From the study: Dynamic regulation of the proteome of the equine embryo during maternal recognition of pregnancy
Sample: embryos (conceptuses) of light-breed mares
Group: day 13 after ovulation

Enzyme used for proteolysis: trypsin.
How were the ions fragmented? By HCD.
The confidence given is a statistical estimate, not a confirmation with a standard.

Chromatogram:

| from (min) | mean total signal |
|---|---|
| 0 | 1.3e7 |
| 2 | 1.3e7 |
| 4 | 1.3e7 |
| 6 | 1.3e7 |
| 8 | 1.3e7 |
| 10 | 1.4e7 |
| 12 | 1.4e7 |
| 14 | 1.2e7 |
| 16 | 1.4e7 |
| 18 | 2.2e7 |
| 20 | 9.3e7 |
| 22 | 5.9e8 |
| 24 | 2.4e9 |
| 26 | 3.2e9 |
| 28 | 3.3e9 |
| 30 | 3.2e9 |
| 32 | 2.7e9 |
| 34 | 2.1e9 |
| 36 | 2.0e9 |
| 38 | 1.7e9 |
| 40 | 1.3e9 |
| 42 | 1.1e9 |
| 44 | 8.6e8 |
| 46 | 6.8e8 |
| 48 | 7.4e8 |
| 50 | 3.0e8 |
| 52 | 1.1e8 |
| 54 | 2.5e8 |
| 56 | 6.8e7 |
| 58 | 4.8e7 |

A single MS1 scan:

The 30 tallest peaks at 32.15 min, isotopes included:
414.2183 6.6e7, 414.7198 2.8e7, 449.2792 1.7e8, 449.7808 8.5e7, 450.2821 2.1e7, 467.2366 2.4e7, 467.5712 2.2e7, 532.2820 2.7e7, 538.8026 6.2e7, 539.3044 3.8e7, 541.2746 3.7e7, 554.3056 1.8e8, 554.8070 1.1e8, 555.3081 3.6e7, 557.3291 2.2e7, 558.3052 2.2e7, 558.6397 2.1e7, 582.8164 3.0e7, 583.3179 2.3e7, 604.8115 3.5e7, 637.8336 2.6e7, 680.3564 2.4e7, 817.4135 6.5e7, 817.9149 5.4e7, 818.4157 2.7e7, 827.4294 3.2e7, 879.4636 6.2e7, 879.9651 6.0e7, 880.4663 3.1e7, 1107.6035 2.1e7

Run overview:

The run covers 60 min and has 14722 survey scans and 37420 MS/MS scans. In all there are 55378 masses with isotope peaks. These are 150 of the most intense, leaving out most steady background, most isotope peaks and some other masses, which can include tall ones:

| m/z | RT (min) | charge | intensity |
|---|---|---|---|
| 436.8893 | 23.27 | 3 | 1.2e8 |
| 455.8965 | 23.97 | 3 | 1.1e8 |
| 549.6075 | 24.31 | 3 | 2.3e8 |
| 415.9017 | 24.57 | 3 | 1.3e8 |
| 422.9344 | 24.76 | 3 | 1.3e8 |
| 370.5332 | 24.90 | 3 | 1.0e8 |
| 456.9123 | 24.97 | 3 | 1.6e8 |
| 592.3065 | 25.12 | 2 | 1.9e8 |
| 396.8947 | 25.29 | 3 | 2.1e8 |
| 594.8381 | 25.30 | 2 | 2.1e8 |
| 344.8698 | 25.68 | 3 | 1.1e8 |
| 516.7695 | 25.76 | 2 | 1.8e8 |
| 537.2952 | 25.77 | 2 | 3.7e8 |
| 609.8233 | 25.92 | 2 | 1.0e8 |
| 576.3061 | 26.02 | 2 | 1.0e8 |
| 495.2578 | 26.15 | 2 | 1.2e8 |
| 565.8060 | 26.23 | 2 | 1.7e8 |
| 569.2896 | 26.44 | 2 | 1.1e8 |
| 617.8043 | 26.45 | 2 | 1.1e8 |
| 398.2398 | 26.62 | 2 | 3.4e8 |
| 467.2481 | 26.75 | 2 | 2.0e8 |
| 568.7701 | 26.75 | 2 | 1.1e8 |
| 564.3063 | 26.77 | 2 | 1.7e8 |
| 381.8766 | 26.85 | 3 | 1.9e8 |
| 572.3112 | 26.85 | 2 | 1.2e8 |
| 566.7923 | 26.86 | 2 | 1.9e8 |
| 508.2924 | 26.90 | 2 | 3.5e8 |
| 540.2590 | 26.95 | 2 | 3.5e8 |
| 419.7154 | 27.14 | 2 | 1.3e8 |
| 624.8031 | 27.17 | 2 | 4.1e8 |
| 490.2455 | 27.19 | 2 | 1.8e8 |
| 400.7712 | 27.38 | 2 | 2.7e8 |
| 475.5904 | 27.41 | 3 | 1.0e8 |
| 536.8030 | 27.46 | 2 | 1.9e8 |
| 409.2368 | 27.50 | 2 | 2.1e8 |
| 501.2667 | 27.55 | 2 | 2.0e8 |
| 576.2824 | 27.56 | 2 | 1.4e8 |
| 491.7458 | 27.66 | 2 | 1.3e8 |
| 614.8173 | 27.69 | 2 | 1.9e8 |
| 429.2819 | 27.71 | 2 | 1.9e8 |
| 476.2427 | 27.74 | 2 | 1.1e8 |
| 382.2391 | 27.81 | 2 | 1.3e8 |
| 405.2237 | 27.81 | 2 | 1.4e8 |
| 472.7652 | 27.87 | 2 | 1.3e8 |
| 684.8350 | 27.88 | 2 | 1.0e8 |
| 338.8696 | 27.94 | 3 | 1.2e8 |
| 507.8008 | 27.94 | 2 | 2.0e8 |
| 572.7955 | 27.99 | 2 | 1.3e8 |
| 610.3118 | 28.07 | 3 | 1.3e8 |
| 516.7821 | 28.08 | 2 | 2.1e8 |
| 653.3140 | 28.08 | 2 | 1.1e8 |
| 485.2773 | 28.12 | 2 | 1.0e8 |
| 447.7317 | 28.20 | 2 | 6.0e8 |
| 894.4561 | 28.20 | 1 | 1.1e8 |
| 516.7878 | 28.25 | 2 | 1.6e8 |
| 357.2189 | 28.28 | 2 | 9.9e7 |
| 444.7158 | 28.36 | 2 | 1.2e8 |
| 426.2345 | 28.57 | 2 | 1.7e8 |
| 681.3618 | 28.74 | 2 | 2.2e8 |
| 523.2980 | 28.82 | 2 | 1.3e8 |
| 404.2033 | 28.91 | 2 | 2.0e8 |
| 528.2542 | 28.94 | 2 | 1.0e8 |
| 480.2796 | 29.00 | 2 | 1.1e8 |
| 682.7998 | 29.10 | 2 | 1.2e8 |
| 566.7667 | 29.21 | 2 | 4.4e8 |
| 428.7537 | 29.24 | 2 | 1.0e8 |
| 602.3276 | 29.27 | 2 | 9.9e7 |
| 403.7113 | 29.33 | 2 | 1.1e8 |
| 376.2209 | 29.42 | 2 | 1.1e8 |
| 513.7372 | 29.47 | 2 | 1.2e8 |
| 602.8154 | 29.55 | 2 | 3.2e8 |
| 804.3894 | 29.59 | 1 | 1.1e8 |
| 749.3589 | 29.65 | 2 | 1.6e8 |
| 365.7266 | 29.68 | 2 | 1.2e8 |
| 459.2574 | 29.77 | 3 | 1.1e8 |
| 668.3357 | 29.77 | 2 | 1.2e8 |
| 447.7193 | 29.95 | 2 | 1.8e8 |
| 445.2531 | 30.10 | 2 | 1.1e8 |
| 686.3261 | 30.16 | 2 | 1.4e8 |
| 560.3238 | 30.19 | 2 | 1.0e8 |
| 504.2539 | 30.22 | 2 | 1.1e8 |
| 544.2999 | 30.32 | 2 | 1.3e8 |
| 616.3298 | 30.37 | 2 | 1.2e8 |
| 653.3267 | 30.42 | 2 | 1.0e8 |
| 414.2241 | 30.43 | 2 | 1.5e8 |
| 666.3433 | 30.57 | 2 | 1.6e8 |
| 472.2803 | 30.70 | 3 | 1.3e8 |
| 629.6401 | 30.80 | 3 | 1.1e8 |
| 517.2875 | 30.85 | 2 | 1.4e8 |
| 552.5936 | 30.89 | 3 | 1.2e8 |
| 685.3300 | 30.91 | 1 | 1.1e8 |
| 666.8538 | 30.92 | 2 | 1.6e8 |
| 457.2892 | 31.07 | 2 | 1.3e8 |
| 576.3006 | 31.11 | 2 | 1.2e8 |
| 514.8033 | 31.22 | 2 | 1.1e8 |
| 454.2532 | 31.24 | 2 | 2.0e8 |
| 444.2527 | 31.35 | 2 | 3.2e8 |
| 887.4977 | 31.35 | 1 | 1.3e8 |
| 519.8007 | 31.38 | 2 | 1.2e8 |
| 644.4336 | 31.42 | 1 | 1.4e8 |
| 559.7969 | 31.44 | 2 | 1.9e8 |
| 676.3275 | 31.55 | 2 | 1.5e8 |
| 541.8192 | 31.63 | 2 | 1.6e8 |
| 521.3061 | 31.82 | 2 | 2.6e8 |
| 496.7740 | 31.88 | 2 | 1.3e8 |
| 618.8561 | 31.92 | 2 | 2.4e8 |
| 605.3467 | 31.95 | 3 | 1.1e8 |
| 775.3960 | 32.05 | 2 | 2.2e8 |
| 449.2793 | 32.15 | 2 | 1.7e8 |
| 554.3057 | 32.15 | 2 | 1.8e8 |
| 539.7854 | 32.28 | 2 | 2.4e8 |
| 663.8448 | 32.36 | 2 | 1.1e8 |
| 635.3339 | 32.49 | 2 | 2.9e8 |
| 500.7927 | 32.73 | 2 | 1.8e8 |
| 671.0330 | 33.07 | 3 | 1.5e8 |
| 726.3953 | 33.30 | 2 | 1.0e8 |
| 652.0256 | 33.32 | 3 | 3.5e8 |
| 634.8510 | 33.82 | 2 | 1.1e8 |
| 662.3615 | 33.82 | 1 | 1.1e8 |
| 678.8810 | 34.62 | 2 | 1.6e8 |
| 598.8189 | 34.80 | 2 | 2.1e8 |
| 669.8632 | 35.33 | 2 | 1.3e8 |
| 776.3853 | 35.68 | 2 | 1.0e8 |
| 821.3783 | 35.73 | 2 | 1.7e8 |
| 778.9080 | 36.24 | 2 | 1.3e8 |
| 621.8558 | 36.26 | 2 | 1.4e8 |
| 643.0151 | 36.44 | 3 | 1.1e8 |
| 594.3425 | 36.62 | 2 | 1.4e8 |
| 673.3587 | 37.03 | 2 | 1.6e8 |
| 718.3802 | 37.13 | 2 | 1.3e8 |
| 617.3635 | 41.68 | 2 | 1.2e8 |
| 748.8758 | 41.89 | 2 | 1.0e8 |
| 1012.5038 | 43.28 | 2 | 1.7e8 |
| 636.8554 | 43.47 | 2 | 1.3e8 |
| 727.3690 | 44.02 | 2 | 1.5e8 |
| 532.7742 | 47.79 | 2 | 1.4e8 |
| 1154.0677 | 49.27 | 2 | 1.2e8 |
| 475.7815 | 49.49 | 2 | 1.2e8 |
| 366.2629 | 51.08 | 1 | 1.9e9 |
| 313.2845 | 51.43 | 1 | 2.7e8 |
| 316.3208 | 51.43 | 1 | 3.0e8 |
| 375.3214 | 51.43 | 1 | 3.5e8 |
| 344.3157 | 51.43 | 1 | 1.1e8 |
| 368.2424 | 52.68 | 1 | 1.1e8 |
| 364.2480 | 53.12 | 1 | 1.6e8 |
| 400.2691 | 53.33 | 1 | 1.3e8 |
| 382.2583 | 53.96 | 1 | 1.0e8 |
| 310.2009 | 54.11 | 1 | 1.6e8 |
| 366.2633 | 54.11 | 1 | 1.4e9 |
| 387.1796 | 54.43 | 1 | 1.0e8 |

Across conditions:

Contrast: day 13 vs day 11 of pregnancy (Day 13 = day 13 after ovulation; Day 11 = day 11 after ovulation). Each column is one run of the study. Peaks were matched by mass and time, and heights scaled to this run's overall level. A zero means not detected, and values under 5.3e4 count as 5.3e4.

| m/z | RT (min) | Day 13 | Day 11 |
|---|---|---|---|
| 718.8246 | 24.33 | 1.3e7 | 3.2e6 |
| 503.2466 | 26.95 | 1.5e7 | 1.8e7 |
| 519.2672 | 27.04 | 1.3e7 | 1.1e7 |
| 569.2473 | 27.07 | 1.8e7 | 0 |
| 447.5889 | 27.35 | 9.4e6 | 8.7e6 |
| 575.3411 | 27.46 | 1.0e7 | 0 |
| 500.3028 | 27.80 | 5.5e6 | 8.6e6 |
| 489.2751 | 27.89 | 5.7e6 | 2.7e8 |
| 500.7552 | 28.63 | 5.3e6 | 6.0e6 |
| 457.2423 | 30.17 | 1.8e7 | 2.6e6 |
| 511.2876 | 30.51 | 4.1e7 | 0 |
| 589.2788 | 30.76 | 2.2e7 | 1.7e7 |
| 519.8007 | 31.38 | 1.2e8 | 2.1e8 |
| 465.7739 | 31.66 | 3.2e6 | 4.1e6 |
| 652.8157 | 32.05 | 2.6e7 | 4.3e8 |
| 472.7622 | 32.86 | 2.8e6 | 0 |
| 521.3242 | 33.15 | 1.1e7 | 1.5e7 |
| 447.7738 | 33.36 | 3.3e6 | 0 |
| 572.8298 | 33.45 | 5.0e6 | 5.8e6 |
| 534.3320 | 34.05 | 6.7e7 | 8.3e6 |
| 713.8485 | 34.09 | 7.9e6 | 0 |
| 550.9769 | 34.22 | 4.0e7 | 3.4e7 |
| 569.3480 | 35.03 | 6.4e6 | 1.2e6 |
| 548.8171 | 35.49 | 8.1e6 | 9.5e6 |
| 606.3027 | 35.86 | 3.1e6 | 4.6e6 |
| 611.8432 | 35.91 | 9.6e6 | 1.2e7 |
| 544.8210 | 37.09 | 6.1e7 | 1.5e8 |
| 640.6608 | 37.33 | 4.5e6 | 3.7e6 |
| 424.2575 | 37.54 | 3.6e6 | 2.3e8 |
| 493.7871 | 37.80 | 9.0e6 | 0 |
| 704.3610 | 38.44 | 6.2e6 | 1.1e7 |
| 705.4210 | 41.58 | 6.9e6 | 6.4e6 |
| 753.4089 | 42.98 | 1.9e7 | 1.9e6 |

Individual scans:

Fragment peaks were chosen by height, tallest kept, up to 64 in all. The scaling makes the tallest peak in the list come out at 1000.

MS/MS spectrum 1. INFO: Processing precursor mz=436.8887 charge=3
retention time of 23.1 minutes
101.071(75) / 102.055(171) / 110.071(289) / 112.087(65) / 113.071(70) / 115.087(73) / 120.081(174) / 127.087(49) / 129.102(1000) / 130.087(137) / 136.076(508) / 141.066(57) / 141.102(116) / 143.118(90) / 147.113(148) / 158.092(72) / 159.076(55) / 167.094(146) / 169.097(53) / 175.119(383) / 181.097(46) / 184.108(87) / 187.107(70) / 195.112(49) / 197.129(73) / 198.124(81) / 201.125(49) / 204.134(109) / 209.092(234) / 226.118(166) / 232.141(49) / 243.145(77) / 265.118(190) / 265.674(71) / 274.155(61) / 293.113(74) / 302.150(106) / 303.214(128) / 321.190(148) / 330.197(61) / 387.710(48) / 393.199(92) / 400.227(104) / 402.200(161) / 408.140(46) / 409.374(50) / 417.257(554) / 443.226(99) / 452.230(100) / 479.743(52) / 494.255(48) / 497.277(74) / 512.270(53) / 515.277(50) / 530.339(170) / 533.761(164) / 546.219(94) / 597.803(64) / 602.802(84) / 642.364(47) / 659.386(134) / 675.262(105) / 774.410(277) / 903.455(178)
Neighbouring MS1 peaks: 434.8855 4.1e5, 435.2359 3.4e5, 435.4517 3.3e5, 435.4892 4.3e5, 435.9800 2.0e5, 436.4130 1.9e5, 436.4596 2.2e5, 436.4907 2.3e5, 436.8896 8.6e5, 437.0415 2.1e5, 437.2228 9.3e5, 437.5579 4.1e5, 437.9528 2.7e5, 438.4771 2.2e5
Best match: NKYEDEINKR
Probability: 99%
Protein: Keratin, type II cytoskeletal 8 (KRT8, F6WKL7) (or a close relative)
Fragment ions:
102.055  immonium E
112.087  immonium R-NH3
113.071  b2-H2O^2+
136.076  immonium Y
158.092  y1-NH3
175.119  y1
226.118  b2-NH3
243.145  b2
265.118  internal-YE-CO
265.674  y4^2+
293.113  internal-YE
303.214  y2
321.190  y5-H2O^2+
330.197  y5^2+
387.710  y6^2+
400.227  y3-NH3
408.140  internal-YED
417.257  y3
443.226  y7-H2O^2+
452.230  y7^2+
530.339  y4
533.761  y8^2+
597.803  y9^2+
642.364  y5-NH3
659.386  y5
774.410  y6
903.455  y7

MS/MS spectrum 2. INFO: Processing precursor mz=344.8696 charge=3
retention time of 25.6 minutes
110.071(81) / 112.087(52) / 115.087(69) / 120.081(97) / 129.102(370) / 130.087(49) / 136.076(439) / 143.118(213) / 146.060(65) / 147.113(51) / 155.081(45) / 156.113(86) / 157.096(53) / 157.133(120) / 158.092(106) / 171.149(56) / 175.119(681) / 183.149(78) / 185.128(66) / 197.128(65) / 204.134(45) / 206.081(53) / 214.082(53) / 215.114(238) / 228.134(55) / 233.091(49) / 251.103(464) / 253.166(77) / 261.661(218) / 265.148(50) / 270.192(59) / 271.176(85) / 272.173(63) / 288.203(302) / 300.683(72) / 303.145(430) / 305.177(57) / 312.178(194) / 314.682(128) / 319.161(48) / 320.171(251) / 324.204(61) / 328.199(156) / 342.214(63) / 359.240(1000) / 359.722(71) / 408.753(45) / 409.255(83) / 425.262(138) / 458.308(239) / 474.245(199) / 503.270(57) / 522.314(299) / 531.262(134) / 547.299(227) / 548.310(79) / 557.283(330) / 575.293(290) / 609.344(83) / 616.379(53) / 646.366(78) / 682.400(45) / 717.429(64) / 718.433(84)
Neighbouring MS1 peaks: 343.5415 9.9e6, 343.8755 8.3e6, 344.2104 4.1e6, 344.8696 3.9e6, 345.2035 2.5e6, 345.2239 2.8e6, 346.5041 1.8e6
Best match: YRPGTVALR
Probability: 99%
Protein: Core Histone H2A/H2B/H3 domain-containing protein (F6UU57)
Fragment ions:
112.087  immonium R-NH3
136.076  immonium Y
155.081  internal-PG
157.133  internal-AL-CO
158.092  y1-NH3
175.119  y1
185.128  internal-AL
270.192  y2-H2O
271.176  y2-NH3
288.203  y2
303.145  b2-NH3
320.171  b2
342.214  y3-NH3
359.240  y3
458.308  y4
474.245  b4
547.299  a5
557.283  b5-H2O
575.293  b5
616.379  y6

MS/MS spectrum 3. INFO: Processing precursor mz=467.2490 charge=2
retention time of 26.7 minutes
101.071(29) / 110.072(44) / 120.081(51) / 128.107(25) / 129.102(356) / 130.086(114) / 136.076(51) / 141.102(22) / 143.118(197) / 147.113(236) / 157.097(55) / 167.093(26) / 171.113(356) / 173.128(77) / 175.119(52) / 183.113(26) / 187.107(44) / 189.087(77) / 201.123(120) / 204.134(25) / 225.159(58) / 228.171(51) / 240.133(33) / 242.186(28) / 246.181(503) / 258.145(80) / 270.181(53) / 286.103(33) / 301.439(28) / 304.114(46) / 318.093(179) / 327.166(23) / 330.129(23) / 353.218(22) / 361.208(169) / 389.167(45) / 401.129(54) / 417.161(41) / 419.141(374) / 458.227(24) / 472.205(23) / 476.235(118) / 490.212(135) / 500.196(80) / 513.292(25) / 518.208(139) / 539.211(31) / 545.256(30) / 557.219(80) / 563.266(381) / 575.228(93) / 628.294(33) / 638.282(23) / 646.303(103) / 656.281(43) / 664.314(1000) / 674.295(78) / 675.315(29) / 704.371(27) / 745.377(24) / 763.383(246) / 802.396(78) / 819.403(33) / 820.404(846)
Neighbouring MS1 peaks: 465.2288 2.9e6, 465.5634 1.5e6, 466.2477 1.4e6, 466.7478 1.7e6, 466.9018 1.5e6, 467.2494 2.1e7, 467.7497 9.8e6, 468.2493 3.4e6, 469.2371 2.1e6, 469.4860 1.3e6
Best match: LGVTSDDVK
Probability: 99%
Protein: Malate dehydrogenase (MDH1, A0A9L0S5Z4)
Fragment ions:
129.102  y1-H2O
130.086  y1-NH3
143.118  a2
147.113  y1
157.097  internal-GV
171.113  b2
173.128  internal-VT-CO
183.113  internal-VT-H2O
189.087  internal-TS
201.123  internal-VT
228.171  y2-H2O
240.133  internal-GVT-H2O
242.186  a3
246.181  y2
258.145  internal-GVT
270.181  b3
286.103  internal-TSD-H2O
304.114  internal-TSD
318.093  internal-SDD
330.129  internal-DDV
353.218  b4-H2O
361.208  y3
417.161  internal-SDDV
419.141  internal-TSDD
458.227  y4-H2O
476.235  y4
545.256  y5-H2O
563.266  y5
646.303  y6-H2O
664.314  y6
745.377  y7-H2O
763.383  y7
802.396  y8-H2O
820.404  y8

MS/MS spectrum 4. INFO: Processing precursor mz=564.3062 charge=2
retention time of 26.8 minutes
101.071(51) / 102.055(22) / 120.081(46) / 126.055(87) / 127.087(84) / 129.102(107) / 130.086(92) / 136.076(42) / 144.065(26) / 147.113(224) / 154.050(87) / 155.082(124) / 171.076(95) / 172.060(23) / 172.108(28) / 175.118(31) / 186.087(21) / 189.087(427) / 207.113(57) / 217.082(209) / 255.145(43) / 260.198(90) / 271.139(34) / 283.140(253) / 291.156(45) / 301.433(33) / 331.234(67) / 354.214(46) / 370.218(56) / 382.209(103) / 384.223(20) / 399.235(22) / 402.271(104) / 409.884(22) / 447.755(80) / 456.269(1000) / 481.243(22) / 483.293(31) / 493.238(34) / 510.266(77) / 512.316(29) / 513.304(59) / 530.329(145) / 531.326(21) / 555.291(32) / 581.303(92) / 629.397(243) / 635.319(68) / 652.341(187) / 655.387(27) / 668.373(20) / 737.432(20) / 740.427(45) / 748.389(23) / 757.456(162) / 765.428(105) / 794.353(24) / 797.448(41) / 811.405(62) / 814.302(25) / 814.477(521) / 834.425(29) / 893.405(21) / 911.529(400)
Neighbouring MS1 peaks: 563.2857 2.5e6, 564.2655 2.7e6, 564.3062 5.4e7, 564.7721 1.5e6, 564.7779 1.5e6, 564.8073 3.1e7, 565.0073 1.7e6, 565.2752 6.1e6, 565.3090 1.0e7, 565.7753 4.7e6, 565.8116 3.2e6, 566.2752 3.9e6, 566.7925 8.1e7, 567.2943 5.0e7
Best match: SEPGQVQAAIK
Probability: 99%
Protein: Aldo-keto reductase family 1 member A1 (AKR1A1, K9K2L1)
Fragment ions:
101.071  immonium Q
102.055  immonium E
127.087  internal-PG-CO
129.102  y1-H2O
130.086  y1-NH3
147.113  y1
155.082  internal-PG
186.087  internal-GQ
189.087  a2
217.082  b2
260.198  y2
271.139  internal-QAA
283.140  internal-PGQ
331.234  y3
382.209  internal-PGQV
384.223  internal-QAAI
402.271  y4
447.755  y9-NH3^2+
456.269  y9^2+
510.266  internal-PGQVQ
513.304  y5-NH3
530.329  y5
581.303  internal-PGQVQA
629.397  y6
740.427  y7-NH3
757.456  y7
797.448  y8-NH3
814.477  y8
911.529  y9

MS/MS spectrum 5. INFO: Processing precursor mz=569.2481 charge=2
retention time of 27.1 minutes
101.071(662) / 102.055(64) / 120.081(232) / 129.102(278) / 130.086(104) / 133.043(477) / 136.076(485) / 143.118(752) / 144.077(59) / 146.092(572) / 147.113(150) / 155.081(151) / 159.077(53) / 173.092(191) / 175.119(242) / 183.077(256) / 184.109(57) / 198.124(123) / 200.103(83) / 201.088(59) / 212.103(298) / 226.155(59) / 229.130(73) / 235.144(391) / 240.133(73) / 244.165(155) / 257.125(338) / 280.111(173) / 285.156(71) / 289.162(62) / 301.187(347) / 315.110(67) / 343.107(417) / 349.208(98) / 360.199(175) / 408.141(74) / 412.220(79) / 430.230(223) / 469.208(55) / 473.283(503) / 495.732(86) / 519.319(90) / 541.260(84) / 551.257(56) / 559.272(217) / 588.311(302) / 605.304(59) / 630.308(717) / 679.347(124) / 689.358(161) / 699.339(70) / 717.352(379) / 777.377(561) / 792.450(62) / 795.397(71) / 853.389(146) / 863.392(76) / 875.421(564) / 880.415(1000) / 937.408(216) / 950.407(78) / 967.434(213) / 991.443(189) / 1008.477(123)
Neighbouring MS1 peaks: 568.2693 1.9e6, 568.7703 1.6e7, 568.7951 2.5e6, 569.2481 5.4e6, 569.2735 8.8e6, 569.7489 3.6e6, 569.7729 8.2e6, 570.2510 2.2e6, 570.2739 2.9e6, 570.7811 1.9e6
Best match: EAC[Carbamidomethyl]FAEEGPK
Probability: 99%
Protein: Albumin (ALB, P35747)
Fragment ions:
102.055  a1
120.081  immonium F
129.102  y1-H2O
130.086  y1-NH3
133.043  immonium C(cam)
147.113  y1
173.092  a2
183.077  b2-H2O
201.088  b2
226.155  y2-H2O
244.165  y2
301.187  y3
343.107  b3-H2O
412.220  y4-H2O
430.230  y4
469.208  y8^2+
541.260  y5-H2O
559.272  y5
630.308  y6
777.377  y7
937.408  y8

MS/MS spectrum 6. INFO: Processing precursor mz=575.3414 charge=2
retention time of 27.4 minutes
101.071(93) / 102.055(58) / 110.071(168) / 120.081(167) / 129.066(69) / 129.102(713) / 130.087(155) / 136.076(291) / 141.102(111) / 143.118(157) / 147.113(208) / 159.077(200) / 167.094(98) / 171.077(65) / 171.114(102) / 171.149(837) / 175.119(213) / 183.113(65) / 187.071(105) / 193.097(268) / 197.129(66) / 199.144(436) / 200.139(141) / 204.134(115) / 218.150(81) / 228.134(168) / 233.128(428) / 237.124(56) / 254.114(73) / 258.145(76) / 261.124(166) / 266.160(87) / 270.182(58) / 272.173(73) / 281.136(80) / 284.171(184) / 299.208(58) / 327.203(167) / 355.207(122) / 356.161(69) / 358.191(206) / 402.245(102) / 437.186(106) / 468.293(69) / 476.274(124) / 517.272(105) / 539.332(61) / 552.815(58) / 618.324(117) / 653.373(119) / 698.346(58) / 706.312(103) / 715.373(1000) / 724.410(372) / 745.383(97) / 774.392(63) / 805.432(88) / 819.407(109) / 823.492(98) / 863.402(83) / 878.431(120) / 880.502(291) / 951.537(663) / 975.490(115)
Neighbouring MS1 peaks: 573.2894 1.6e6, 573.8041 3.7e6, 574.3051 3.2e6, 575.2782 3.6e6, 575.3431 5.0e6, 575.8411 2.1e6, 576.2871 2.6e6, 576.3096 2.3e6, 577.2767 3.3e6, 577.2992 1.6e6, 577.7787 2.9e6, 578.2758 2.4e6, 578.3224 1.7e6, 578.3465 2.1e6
Best match: VVAGVANALAHK
Probability: 99%
Protein: Hemoglobin subunit beta (HBB, P02062) (or a close relative)
Fragment ions:
110.071  immonium H
129.102  y1-H2O
130.087  y1-NH3
147.113  y1
171.149  a2
199.144  b2
228.134  internal-VAG
266.160  y2-H2O
270.182  b3
284.171  y2
299.208  a4
327.203  b4
355.207  y3
468.293  y4
476.274  y10^2+
539.332  y5
653.373  y6
724.410  y7
880.502  y9
951.537  y10

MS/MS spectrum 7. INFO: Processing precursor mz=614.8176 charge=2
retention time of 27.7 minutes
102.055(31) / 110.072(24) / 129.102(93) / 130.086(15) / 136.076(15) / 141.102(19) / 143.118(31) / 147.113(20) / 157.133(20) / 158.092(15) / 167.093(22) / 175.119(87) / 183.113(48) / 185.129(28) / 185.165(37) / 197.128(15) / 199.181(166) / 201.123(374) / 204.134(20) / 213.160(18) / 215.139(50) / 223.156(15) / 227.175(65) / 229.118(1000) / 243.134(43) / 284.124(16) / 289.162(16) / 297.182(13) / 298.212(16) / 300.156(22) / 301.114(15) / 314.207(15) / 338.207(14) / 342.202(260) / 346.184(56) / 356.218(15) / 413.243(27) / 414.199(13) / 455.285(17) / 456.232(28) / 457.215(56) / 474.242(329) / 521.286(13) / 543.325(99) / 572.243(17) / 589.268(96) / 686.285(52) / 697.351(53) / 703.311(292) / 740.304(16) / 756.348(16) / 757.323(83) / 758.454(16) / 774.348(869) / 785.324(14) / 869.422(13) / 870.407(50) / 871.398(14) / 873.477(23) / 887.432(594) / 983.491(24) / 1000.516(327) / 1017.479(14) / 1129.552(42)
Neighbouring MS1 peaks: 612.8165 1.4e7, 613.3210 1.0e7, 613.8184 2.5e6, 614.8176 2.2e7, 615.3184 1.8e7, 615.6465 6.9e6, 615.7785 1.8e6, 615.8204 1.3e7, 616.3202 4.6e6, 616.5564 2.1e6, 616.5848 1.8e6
Best match: VEIIANDQGNR
Probability: 99%
Protein: Heat shock cognate 71 kDa protein (HSPA8, A2Q0Z1)
Fragment ions:
102.055  immonium E
157.133  internal-IA-CO
158.092  y1-NH3
175.119  y1
185.129  internal-IA
199.181  internal-II-CO
201.123  a2
215.139  internal-EI-CO
227.175  internal-II
229.118  b2
243.134  internal-EI
289.162  y2
298.212  internal-IIA
301.114  internal-AND
314.207  a3
338.207  internal-EII-H2O
342.202  b3
346.184  y3
356.218  internal-EII
414.199  internal-IAND
455.285  b4
456.232  y4-H2O
457.215  y4-NH3
474.242  y4
572.243  y5-NH3
589.268  y5
686.285  y6-NH3
703.311  y6
757.323  y7-NH3
774.348  y7
869.422  y8-H2O
870.407  y8-NH3
887.432  y8
983.491  y9-NH3
1000.516  y9
1129.552  y10

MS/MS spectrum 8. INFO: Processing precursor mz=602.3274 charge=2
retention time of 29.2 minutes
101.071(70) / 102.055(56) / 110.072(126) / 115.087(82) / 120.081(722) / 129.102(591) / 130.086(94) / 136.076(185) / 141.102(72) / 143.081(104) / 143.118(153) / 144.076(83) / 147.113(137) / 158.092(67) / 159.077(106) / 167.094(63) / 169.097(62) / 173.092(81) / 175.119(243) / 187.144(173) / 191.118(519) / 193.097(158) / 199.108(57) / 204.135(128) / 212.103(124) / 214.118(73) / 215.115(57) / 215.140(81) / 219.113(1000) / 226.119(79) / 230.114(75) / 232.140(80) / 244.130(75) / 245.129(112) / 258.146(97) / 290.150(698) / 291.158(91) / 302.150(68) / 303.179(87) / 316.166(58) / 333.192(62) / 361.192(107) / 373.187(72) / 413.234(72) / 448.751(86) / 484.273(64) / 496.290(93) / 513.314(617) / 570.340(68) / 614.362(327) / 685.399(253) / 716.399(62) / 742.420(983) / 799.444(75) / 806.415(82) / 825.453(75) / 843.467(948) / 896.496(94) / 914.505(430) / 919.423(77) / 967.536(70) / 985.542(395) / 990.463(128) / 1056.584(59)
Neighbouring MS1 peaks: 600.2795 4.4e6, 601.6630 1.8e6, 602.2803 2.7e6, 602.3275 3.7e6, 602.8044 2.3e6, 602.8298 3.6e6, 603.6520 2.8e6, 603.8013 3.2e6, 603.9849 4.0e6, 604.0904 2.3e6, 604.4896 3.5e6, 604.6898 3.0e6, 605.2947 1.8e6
Best match: FAAATGATPIAGR
Probability: 99%
Protein: Small ribosomal subunit protein uS2 (RPSA, B8K1X7)
Fragment ions:
115.087  internal-AA-CO
120.081  immonium F
143.081  internal-AA
158.092  y1-NH3
159.077  internal-TG
173.092  internal-AT
175.119  y1
191.118  a2
199.108  internal-TP
212.103  internal-ATG-H2O
214.118  internal-AAA
215.115  y2-NH3
219.113  b2
226.119  internal-AAT-H2O
230.114  internal-ATG
232.140  y2
244.130  internal-AAT
290.150  b3
303.179  y3
413.234  y9-H2O^2+
448.751  y10-H2O^2+
484.273  y11-H2O^2+
496.290  y5-NH3
513.314  y5
614.362  y6
685.399  y7
742.420  y8
825.453  y9-H2O
843.467  y9
896.496  y10-H2O
914.505  y10
967.536  y11-H2O
985.542  y11
1056.584  y12

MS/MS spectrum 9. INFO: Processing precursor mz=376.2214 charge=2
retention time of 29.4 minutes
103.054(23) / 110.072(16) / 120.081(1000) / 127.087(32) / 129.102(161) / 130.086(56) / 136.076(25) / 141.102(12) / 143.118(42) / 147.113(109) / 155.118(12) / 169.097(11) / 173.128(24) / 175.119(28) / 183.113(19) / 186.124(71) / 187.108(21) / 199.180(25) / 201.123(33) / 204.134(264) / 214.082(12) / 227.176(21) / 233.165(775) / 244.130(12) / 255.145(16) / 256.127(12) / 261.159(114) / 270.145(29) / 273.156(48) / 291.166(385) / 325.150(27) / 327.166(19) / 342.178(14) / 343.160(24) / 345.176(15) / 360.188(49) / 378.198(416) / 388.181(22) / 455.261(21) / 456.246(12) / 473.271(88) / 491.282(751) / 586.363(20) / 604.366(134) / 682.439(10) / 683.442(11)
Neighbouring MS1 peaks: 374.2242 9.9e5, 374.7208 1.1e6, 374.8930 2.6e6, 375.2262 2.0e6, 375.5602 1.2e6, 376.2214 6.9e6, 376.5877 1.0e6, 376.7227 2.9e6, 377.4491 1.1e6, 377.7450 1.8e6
Best match: FILSSGK
Probability: 99%
Protein: Calreticulin (A0A9L0RBQ7)
Fragment ions:
120.081  immonium F
129.102  y1-H2O
130.086  y1-NH3
147.113  y1
173.128  internal-LS-CO
183.113  internal-LS-H2O
186.124  y2-H2O
187.108  y2-NH3
199.180  internal-IL-CO
201.123  internal-LS
204.134  y2
227.176  internal-IL
233.165  a2
261.159  b2
273.156  y3-H2O
291.166  y3
345.176  internal-LSSG
360.188  y4-H2O
378.198  y4
473.271  y5-H2O
491.282  y5
604.366  y6

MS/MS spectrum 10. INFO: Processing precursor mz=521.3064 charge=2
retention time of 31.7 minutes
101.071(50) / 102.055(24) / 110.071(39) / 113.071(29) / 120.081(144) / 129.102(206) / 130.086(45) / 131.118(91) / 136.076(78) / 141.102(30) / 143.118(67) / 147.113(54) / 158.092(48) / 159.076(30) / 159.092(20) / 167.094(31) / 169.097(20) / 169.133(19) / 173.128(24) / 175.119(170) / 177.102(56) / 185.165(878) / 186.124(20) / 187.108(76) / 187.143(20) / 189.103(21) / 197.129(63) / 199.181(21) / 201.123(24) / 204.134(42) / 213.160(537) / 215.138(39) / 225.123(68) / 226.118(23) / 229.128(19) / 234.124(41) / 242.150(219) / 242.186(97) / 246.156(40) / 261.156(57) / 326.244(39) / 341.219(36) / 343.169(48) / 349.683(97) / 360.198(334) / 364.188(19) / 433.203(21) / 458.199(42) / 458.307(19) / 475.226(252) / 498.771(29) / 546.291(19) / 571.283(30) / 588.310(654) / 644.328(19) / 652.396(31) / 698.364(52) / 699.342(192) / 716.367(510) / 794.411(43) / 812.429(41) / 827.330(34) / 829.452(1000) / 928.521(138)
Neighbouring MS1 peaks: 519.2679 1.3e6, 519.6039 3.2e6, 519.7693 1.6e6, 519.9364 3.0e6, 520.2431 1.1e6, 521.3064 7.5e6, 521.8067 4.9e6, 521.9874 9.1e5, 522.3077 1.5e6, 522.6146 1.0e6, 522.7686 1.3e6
Best match: IVLQIDNAR
Probability: 99%
Protein: Keratin, type I cytoskeletal 19 (A0A3Q2L5E0) (or a close relative)
Fragment ions:
101.071  immonium Q
158.092  y1-NH3
175.119  y1
185.165  a2
213.160  b2
229.128  y2-NH3
242.150  internal-LQ
246.156  y2
326.244  b3
341.219  internal-VLQ
343.169  y3-NH3
349.683  y6-H2O^2+
360.198  y3
458.199  y4-NH3
475.226  y4
571.283  y5-NH3
588.310  y5
698.364  y6-H2O
699.342  y6-NH3
716.367  y6
812.429  y7-NH3
829.452  y7
928.521  y8

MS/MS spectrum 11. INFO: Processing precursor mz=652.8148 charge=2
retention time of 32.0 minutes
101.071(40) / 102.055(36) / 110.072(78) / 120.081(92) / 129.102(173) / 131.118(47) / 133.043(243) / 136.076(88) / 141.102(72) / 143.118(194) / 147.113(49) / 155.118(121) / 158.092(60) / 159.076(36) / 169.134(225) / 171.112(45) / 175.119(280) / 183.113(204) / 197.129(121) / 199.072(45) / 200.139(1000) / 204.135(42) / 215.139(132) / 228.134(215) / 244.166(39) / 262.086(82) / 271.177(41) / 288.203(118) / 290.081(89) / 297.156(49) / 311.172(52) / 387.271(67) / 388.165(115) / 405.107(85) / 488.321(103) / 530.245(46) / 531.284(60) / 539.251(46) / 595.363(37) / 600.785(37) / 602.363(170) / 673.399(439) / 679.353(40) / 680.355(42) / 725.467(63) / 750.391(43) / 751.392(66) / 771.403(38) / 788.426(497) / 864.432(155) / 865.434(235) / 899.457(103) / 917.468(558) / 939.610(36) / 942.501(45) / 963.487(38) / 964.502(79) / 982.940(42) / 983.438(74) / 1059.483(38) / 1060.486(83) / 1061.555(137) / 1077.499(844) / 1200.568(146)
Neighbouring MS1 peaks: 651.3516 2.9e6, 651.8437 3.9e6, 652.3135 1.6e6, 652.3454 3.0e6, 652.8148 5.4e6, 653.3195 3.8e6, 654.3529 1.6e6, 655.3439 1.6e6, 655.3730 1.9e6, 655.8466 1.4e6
Best match: NLC[Carbamidomethyl]EDANTVLR
Probability: 99%
Protein: Uncharacterized protein (LOC102148236, A0A9L0RG39)
Fragment ions:
102.055  immonium E
133.043  immonium C(cam)
158.092  y1-NH3
175.119  y1
200.139  a2
228.134  b2
262.086  internal-C[Carbamidomethyl]E-CO
271.177  y2-NH3
288.203  y2
290.081  internal-C[Carbamidomethyl]E
387.271  y3
388.165  b3
405.107  internal-C[Carbamidomethyl]ED
488.321  y4
530.245  y9-H2O^2+
539.251  y9^2+
602.363  y5
673.399  y6
771.403  y7-NH3
788.426  y7
899.457  y8-H2O
917.468  y8
1059.483  y9-H2O
1077.499  y9

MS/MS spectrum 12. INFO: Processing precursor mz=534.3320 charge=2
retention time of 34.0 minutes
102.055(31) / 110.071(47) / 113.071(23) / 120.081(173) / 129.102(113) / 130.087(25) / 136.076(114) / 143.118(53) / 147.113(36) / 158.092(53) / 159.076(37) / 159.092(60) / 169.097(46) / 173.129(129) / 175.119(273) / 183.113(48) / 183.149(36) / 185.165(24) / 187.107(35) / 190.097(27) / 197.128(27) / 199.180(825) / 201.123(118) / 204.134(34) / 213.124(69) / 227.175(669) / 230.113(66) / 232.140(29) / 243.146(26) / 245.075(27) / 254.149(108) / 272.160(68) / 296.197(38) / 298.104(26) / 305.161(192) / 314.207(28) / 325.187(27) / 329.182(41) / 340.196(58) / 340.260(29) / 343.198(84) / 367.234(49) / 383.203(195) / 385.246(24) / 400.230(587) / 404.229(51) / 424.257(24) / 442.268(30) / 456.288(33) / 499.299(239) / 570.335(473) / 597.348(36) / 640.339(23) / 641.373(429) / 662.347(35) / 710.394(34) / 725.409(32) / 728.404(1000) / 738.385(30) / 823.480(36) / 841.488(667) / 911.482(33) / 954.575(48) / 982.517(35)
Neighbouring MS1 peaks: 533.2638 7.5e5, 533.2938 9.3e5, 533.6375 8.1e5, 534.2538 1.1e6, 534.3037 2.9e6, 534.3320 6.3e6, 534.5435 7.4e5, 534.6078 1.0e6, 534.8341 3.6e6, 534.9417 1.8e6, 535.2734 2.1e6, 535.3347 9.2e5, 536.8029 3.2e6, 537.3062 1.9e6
Best match: LLLSAAVPAGR
Probability: 99%
Protein: Chitotriosidase-1 (CHIT1, F7AJP3)
Fragment ions:
158.092  y1-NH3
159.076  internal-SA
169.097  internal-PA
173.129  internal-LS-CO
175.119  y1
183.113  internal-LS-H2O
197.128  internal-VP
199.180  a2
201.123  internal-LS
227.175  b2
230.113  internal-SAA
232.140  y2
254.149  internal-LSA-H2O
272.160  internal-LSA
296.197  internal-LLS-H2O
314.207  internal-LLS
325.187  internal-VPAG
329.182  internal-SAAV
340.260  b3
343.198  internal-LSAA
383.203  y4-NH3
385.246  internal-LLSA
400.230  y4
499.299  y5
570.335  y6
641.373  y7
710.394  y8-H2O
728.404  y8
823.480  y9-H2O
841.488  y9
954.575  y10

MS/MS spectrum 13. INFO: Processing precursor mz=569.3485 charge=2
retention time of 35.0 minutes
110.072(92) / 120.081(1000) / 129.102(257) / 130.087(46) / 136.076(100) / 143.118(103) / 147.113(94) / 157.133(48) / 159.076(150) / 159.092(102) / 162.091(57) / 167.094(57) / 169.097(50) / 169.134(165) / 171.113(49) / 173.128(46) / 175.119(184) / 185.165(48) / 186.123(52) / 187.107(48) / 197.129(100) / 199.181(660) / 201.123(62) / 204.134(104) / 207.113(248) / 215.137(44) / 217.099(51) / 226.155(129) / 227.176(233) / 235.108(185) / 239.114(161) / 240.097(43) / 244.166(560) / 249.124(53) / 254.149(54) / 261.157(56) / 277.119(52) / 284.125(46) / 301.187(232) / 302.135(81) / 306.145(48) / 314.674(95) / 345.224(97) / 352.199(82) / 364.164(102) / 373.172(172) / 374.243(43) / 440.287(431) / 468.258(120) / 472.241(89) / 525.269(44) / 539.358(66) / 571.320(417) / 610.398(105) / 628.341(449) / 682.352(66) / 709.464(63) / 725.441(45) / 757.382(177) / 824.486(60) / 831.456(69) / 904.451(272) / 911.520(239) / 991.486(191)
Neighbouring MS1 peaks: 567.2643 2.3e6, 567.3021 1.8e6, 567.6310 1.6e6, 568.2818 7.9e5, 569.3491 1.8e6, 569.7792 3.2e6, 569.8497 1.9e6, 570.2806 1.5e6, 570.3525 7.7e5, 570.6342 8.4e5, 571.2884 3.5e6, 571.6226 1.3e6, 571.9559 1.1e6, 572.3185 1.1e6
Best match: LLSDVAVPVPK
Probability: 99%
Protein: Quinone oxidoreductase (CRYZ, F6WB51)
Fragment ions:
129.102  y1-H2O
130.087  y1-NH3
147.113  y1
199.181  a2
226.155  y2-H2O
227.176  b2
244.166  y2
284.125  internal-SDV-H2O
302.135  internal-SDV
373.172  internal-SDVA
440.287  y4
539.358  y5
610.398  y6
709.464  y7
824.486  y8
911.520  y9

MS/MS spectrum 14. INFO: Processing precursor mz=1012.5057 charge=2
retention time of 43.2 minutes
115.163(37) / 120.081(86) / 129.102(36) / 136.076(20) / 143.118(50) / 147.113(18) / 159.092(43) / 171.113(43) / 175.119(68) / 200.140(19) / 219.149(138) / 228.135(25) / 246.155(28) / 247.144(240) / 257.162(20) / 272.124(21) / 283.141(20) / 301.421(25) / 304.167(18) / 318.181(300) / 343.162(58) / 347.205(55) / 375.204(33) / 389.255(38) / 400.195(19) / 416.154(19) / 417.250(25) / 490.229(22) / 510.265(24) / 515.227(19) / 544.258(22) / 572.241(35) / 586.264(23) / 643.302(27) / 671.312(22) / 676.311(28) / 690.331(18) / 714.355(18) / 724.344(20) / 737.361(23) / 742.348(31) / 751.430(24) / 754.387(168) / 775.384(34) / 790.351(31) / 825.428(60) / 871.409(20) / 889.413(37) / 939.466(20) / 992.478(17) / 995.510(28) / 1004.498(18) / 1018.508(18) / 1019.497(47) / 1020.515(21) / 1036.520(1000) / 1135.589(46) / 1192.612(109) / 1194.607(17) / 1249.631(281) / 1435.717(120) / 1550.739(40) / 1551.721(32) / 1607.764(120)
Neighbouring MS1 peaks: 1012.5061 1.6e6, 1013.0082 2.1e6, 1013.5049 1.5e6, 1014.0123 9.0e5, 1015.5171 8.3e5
Best match: FVAVGDWGGVPNAPFYTAR
Probability: 99%
Protein: Tartrate-resistant acid phosphatase type 5 (ACP5, F6WFF6)
Fragment ions:
120.081  immonium F
136.076  immonium Y
143.118  internal-VA-CO
159.092  immonium W
171.113  internal-VA
175.119  y1
219.149  a2
228.135  internal-AVG
246.155  y2
247.144  b2
272.124  internal-VGD
283.141  internal-PNA
318.181  b3
343.162  internal-AVGD
347.205  y3
389.255  a4
400.195  internal-WGGV
416.154  internal-GDWG
417.250  b4
510.265  y4
737.361  y6-NH3
754.387  y6
775.384  b7
825.428  y7
871.409  b9-H2O
889.413  b9
939.466  y8
1018.508  y9-H2O
1019.497  y9-NH3
1036.520  y9
1135.589  y10
1192.612  y11
1249.631  y12
1435.717  y13
1550.739  y14
1607.764  y15

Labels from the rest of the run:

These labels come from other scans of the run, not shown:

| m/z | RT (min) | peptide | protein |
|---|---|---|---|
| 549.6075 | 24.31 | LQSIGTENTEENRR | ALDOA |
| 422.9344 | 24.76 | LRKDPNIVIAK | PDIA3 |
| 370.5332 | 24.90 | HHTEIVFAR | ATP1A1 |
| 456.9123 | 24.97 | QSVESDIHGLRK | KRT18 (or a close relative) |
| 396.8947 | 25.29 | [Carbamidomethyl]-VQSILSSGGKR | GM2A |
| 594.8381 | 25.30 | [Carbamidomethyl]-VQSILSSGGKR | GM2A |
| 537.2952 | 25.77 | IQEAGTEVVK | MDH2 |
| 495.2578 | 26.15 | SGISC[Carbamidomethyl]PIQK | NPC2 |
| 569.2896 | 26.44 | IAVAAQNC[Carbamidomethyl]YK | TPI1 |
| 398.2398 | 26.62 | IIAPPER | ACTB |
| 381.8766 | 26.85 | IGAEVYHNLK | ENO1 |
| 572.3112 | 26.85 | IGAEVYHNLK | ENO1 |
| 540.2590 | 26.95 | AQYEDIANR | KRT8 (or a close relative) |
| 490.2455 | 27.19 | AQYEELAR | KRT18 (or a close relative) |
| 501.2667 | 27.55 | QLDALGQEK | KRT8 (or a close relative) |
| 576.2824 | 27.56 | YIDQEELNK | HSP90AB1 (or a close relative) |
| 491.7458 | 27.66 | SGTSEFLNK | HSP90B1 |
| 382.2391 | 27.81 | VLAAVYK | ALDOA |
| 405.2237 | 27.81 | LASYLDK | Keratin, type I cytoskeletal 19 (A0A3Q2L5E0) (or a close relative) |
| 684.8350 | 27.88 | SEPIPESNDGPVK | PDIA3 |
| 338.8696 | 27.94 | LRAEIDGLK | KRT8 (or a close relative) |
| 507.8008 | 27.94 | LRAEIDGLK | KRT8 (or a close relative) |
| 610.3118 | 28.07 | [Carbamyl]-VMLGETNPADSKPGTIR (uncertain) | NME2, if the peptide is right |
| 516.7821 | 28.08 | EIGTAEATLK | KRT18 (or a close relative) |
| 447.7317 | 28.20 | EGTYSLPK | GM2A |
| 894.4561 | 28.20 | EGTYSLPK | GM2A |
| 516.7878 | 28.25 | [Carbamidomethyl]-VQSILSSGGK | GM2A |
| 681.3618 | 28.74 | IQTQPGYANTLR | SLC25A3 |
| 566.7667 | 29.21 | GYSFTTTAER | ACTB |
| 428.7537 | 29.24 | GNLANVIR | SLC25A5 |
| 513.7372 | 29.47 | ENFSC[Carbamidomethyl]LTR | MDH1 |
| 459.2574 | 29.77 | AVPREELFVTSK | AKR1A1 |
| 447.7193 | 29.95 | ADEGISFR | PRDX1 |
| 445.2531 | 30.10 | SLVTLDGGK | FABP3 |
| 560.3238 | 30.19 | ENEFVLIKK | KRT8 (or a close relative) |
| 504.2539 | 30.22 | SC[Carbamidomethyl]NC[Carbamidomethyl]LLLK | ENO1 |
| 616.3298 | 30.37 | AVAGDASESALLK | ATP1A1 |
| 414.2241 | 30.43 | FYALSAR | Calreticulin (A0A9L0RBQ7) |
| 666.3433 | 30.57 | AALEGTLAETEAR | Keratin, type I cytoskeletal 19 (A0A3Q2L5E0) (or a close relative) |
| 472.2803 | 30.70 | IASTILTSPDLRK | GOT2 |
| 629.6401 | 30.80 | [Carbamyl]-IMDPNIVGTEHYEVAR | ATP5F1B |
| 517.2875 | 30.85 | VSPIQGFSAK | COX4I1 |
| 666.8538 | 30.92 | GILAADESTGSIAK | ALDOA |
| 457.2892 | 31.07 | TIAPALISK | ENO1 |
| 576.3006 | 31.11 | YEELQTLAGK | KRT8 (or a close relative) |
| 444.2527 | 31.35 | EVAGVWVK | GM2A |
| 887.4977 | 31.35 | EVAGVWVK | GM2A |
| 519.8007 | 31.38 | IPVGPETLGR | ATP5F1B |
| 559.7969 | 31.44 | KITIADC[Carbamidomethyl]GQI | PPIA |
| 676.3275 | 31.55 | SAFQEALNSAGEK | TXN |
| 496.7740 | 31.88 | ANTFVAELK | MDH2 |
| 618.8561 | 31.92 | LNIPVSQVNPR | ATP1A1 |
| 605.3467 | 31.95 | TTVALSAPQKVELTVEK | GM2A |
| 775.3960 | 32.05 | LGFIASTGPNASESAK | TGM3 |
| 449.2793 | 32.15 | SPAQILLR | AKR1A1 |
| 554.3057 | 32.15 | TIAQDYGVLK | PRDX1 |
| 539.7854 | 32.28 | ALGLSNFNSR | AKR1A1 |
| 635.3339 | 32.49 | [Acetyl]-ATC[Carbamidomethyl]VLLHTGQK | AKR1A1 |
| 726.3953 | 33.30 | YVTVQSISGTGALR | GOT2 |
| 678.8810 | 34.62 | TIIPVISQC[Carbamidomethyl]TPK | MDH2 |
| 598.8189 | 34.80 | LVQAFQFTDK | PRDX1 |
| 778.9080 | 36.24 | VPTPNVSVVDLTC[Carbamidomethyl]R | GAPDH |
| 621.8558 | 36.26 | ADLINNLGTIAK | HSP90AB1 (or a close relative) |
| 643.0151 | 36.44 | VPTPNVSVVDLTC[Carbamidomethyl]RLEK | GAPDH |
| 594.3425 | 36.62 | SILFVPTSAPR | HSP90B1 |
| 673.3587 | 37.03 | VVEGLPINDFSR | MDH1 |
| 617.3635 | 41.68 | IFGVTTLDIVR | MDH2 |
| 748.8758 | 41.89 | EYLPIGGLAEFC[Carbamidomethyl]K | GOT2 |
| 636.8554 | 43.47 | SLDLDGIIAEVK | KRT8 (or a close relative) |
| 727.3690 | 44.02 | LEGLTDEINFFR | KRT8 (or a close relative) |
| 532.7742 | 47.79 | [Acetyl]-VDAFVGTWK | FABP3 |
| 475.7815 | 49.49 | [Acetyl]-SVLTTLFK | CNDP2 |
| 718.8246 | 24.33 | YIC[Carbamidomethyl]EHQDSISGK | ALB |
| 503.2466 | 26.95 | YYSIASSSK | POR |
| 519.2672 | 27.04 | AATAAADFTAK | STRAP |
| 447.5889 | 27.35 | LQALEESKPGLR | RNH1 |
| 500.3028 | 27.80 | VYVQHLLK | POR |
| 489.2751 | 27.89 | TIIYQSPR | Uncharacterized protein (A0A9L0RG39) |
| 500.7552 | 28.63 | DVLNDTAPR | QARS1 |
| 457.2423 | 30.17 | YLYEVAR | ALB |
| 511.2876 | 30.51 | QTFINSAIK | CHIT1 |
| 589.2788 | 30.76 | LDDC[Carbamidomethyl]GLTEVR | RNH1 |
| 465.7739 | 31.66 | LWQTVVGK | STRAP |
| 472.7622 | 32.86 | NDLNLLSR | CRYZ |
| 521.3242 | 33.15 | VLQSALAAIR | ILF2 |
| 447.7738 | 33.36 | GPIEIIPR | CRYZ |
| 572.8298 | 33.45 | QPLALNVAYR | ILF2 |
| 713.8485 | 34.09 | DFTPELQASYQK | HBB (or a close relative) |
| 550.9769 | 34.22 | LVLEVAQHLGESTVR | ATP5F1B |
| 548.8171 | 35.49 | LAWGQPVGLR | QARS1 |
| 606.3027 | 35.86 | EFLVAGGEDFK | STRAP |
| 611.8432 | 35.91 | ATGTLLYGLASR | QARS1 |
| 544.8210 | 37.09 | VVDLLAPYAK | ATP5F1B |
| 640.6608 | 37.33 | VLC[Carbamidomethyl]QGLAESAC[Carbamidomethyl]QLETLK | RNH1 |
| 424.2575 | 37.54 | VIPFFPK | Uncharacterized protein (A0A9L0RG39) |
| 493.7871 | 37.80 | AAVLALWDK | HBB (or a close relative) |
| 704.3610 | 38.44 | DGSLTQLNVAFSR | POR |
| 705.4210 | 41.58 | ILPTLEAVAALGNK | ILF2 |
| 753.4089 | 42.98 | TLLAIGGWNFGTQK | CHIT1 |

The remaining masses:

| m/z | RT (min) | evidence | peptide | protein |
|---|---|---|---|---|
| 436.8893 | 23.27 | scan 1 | NKYEDEINKR | KRT8 (or a close relative) |
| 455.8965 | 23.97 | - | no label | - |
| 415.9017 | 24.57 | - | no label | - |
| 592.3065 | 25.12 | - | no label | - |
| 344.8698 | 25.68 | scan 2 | YRPGTVALR | Core Histone H2A/H2B/H3 domain-containing protein (F6UU57) |
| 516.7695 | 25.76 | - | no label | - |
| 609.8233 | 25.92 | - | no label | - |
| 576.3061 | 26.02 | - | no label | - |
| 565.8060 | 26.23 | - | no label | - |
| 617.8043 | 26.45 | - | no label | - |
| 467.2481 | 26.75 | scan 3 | LGVTSDDVK | MDH1 |
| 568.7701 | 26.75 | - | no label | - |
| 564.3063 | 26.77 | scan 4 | SEPGQVQAAIK | AKR1A1 |
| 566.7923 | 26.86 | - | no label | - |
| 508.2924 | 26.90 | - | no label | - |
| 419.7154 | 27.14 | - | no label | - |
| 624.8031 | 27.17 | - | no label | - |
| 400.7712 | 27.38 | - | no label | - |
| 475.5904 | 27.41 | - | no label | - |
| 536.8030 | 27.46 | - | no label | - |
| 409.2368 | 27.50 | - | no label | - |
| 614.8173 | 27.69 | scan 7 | VEIIANDQGNR | HSPA8 |
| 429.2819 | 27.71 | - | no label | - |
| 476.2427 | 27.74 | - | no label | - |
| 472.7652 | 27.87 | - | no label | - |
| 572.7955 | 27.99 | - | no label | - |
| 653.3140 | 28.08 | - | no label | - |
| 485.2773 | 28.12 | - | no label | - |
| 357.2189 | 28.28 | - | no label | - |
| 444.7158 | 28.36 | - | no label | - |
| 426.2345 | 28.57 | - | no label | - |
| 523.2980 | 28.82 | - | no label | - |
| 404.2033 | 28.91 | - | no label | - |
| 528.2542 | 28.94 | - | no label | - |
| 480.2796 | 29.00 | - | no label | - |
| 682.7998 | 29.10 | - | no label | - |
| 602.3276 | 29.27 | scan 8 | FAAATGATPIAGR | RPSA |
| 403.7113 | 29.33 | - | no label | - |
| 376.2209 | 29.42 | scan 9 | FILSSGK | Calreticulin (A0A9L0RBQ7) |
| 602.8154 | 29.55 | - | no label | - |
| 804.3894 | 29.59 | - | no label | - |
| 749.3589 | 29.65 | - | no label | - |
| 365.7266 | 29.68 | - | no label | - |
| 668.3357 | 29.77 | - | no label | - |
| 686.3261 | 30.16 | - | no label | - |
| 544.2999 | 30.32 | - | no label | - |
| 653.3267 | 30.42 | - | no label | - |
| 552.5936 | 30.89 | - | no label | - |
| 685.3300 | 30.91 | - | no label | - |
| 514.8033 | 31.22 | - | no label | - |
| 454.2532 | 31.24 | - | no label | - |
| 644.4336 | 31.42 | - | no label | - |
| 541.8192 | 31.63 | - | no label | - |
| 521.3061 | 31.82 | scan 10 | IVLQIDNAR | Keratin, type I cytoskeletal 19 (A0A3Q2L5E0) (or a close relative) |
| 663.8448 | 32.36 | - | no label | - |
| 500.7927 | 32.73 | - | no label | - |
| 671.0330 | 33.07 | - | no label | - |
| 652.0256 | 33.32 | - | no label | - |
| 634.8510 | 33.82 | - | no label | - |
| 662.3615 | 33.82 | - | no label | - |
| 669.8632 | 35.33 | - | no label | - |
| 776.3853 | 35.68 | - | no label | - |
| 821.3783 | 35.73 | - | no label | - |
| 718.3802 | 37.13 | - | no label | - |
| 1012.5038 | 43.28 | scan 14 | FVAVGDWGGVPNAPFYTAR | ACP5 |
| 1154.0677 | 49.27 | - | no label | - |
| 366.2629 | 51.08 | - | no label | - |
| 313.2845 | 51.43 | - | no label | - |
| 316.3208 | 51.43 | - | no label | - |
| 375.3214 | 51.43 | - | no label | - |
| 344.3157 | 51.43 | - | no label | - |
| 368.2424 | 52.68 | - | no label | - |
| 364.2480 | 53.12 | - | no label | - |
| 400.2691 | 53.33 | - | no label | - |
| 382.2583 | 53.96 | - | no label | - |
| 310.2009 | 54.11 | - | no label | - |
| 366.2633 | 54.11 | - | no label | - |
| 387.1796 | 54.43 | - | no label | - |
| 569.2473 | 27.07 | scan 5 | EAC[Carbamidomethyl]FAEEGPK | ALB |
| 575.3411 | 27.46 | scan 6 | VVAGVANALAHK | HBB (or a close relative) |
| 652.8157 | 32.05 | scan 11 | NLC[Carbamidomethyl]EDANTVLR | Uncharacterized protein (A0A9L0RG39) |
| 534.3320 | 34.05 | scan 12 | LLLSAAVPAGR | CHIT1 |
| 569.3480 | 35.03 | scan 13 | LLSDVAVPVPK | CRYZ |

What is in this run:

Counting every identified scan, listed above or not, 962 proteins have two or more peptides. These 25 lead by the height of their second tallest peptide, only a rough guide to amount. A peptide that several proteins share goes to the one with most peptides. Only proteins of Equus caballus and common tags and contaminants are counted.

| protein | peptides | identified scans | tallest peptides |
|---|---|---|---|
| Actin, cytoplasmic 1 (ACTB, P60708) | 19 | 55 | 4.4e8 3.4e8 3.0e8 |
| GM2 activator protein (GM2A, Q3S4D6) | 10 | 28 | 6.0e8 3.2e8 2.1e8 |
| Aldo-keto reductase family 1 member A1 (AKR1A1, K9K2L1) | 22 | 55 | 2.9e8 2.4e8 1.7e8 |
| Peroxiredoxin-1 (PRDX1, F6S6J4) | 15 | 26 | 3.5e8 2.1e8 1.8e8 |
| Keratin, type II cytoskeletal 8 (KRT8, F6WKL7) | 34 | 93 | 3.5e8 2.0e8 2.0e8 |
| Malate dehydrogenase (MDH1, A0A9L0S5Z4) | 12 | 34 | 2.0e8 1.9e8 1.6e8 |
| Keratin 18 (KRT18, A0A9L0QY80) | 25 | 55 | 2.1e8 1.8e8 1.6e8 |
| Heat shock protein HSP 90-beta (HSP90AB1, Q9GKX8) | 32 | 71 | 1.8e8 1.7e8 1.4e8 |
| Keratin, type I cytoskeletal 19 (A0A3Q2L5E0) | 33 | 77 | 2.6e8 1.6e8 1.4e8 |
| Fructose-bisphosphate aldolase (ALDOA, A0A3Q2L254) | 18 | 60 | 2.3e8 1.6e8 1.3e8 |
| Malate dehydrogenase (MDH2, F6TYW4) | 18 | 50 | 3.7e8 1.6e8 1.3e8 |
| phosphopyruvate hydratase (ENO1, A0A3Q2IEM4) | 24 | 72 | 1.9e8 1.3e8 1.1e8 |
| Endoplasmin (HSP90B1, A0A9L0T291) | 28 | 50 | 1.4e8 1.3e8 6.4e7 |
| Glyceraldehyde-3-phosphate dehydrogenase (GAPDH, A0A9L0SCR2) | 12 | 34 | 1.4e8 1.3e8 1.1e8 |
| Sodium/potassium-transporting ATPase subunit alpha-1 (ATP1A1, P18907) | 36 | 78 | 2.4e8 1.2e8 1.0e8 |
| Heat shock cognate 71 kDa protein (HSPA8, A2Q0Z1) | 25 | 64 | 1.9e8 1.2e8 7.1e7 |
| Elongation factor 1-alpha 1 (EEF1A1, A2Q0Z0) | 16 | 35 | 3.8e8 1.2e8 7.5e7 |
| Calreticulin (A0A9L0RBQ7) | 16 | 55 | 1.5e8 1.1e8 9.6e7 |
| ATP synthase subunit beta (ATP5F1B, F6U187) | 19 | 53 | 1.2e8 1.1e8 7.8e7 |
| Nucleoside diphosphate kinase (NME2, A0A9L0SKQ6) | 14 | 35 | 1.3e8 1.1e8 7.7e7 |
| Fatty acid binding protein 3 (FABP3, F6Q6W4) | 7 | 14 | 1.4e8 1.1e8 6.6e7 |
| Protein disulfide-isomerase (PDIA3, A0A9L0SBW6) | 32 | 77 | 1.3e8 1.0e8 9.9e7 |
| Aspartate aminotransferase, mitochondrial (GOT2, P08907) | 19 | 52 | 1.3e8 1.0e8 1.0e8 |
| protein-glutamine gamma-glutamyltransferase (TGM3, F6YMM5) | 23 | 63 | 2.2e8 9.9e7 3.5e7 |
| Triosephosphate isomerase (TPI1, F6TZS9) | 16 | 33 | 1.1e8 9.3e7 3.8e7 |

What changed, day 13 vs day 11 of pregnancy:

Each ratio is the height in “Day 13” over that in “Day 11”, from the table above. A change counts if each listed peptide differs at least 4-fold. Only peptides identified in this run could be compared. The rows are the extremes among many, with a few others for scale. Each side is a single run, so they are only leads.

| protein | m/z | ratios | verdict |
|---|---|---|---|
| Hemoglobin subunit beta (HBB, P02062) | 575.3411, 493.7871, 713.8485 | over 190, over 170, over 150 | more in Day 13, not detected in Day 11 |
| Quinone oxidoreductase (CRYZ, F6WB51) | 569.3480, 447.7738, 472.7622 | 5.3, over 62, over 53 | more in Day 13 |
| Chitotriosidase-1 (CHIT1, F7AJP3) | 534.3320, 511.2876, 753.4089 | 8.1, over 770, 10 | more in Day 13 |
| Albumin (ALB, P35747) | 569.2473, 457.2423, 718.8246 | over 340, 6.9, 4.1 | more in Day 13 |
| Ribonuclease inhibitor (RNH1, A0A3Q2GW51) | 589.2788, 447.5889, 640.6608 | 1.3, 1.1, 1.2 | not clearly different |
| Interleukin enhancer-binding factor 2 (ILF2, A0A3Q2HNK3) | 521.3242, 705.4210, 572.8298 | 0.73, 1.1, 0.86 | not clearly different |
| Glutamine--tRNA ligase (QARS1, F6WN90) | 611.8432, 548.8171, 500.7552 | 0.8, 0.85, 0.88 | not clearly different |
| Serine-threonine kinase receptor-associated protein (STRAP, F6T5Q6) | 519.2672, 465.7739, 606.3027 | 1.2, 0.78, 0.674 | not clearly different |
| NADPH--cytochrome P450 reductase (POR, A0A9L0S2P0) | 503.2466, 704.3610, 500.3028 | 0.83, 0.56, 0.64 | not clearly different |
| ATP synthase subunit beta (ATP5F1B, F6U187) | 519.8007, 544.8210, 550.9769 | 0.57, 0.41, 1.2 | not clearly different |
| Uncharacterized protein (LOC102148236, A0A9L0RG39) | 652.8157, 489.2751, 424.2575 | 0.06, 0.021, 0.016 | less in Day 13 |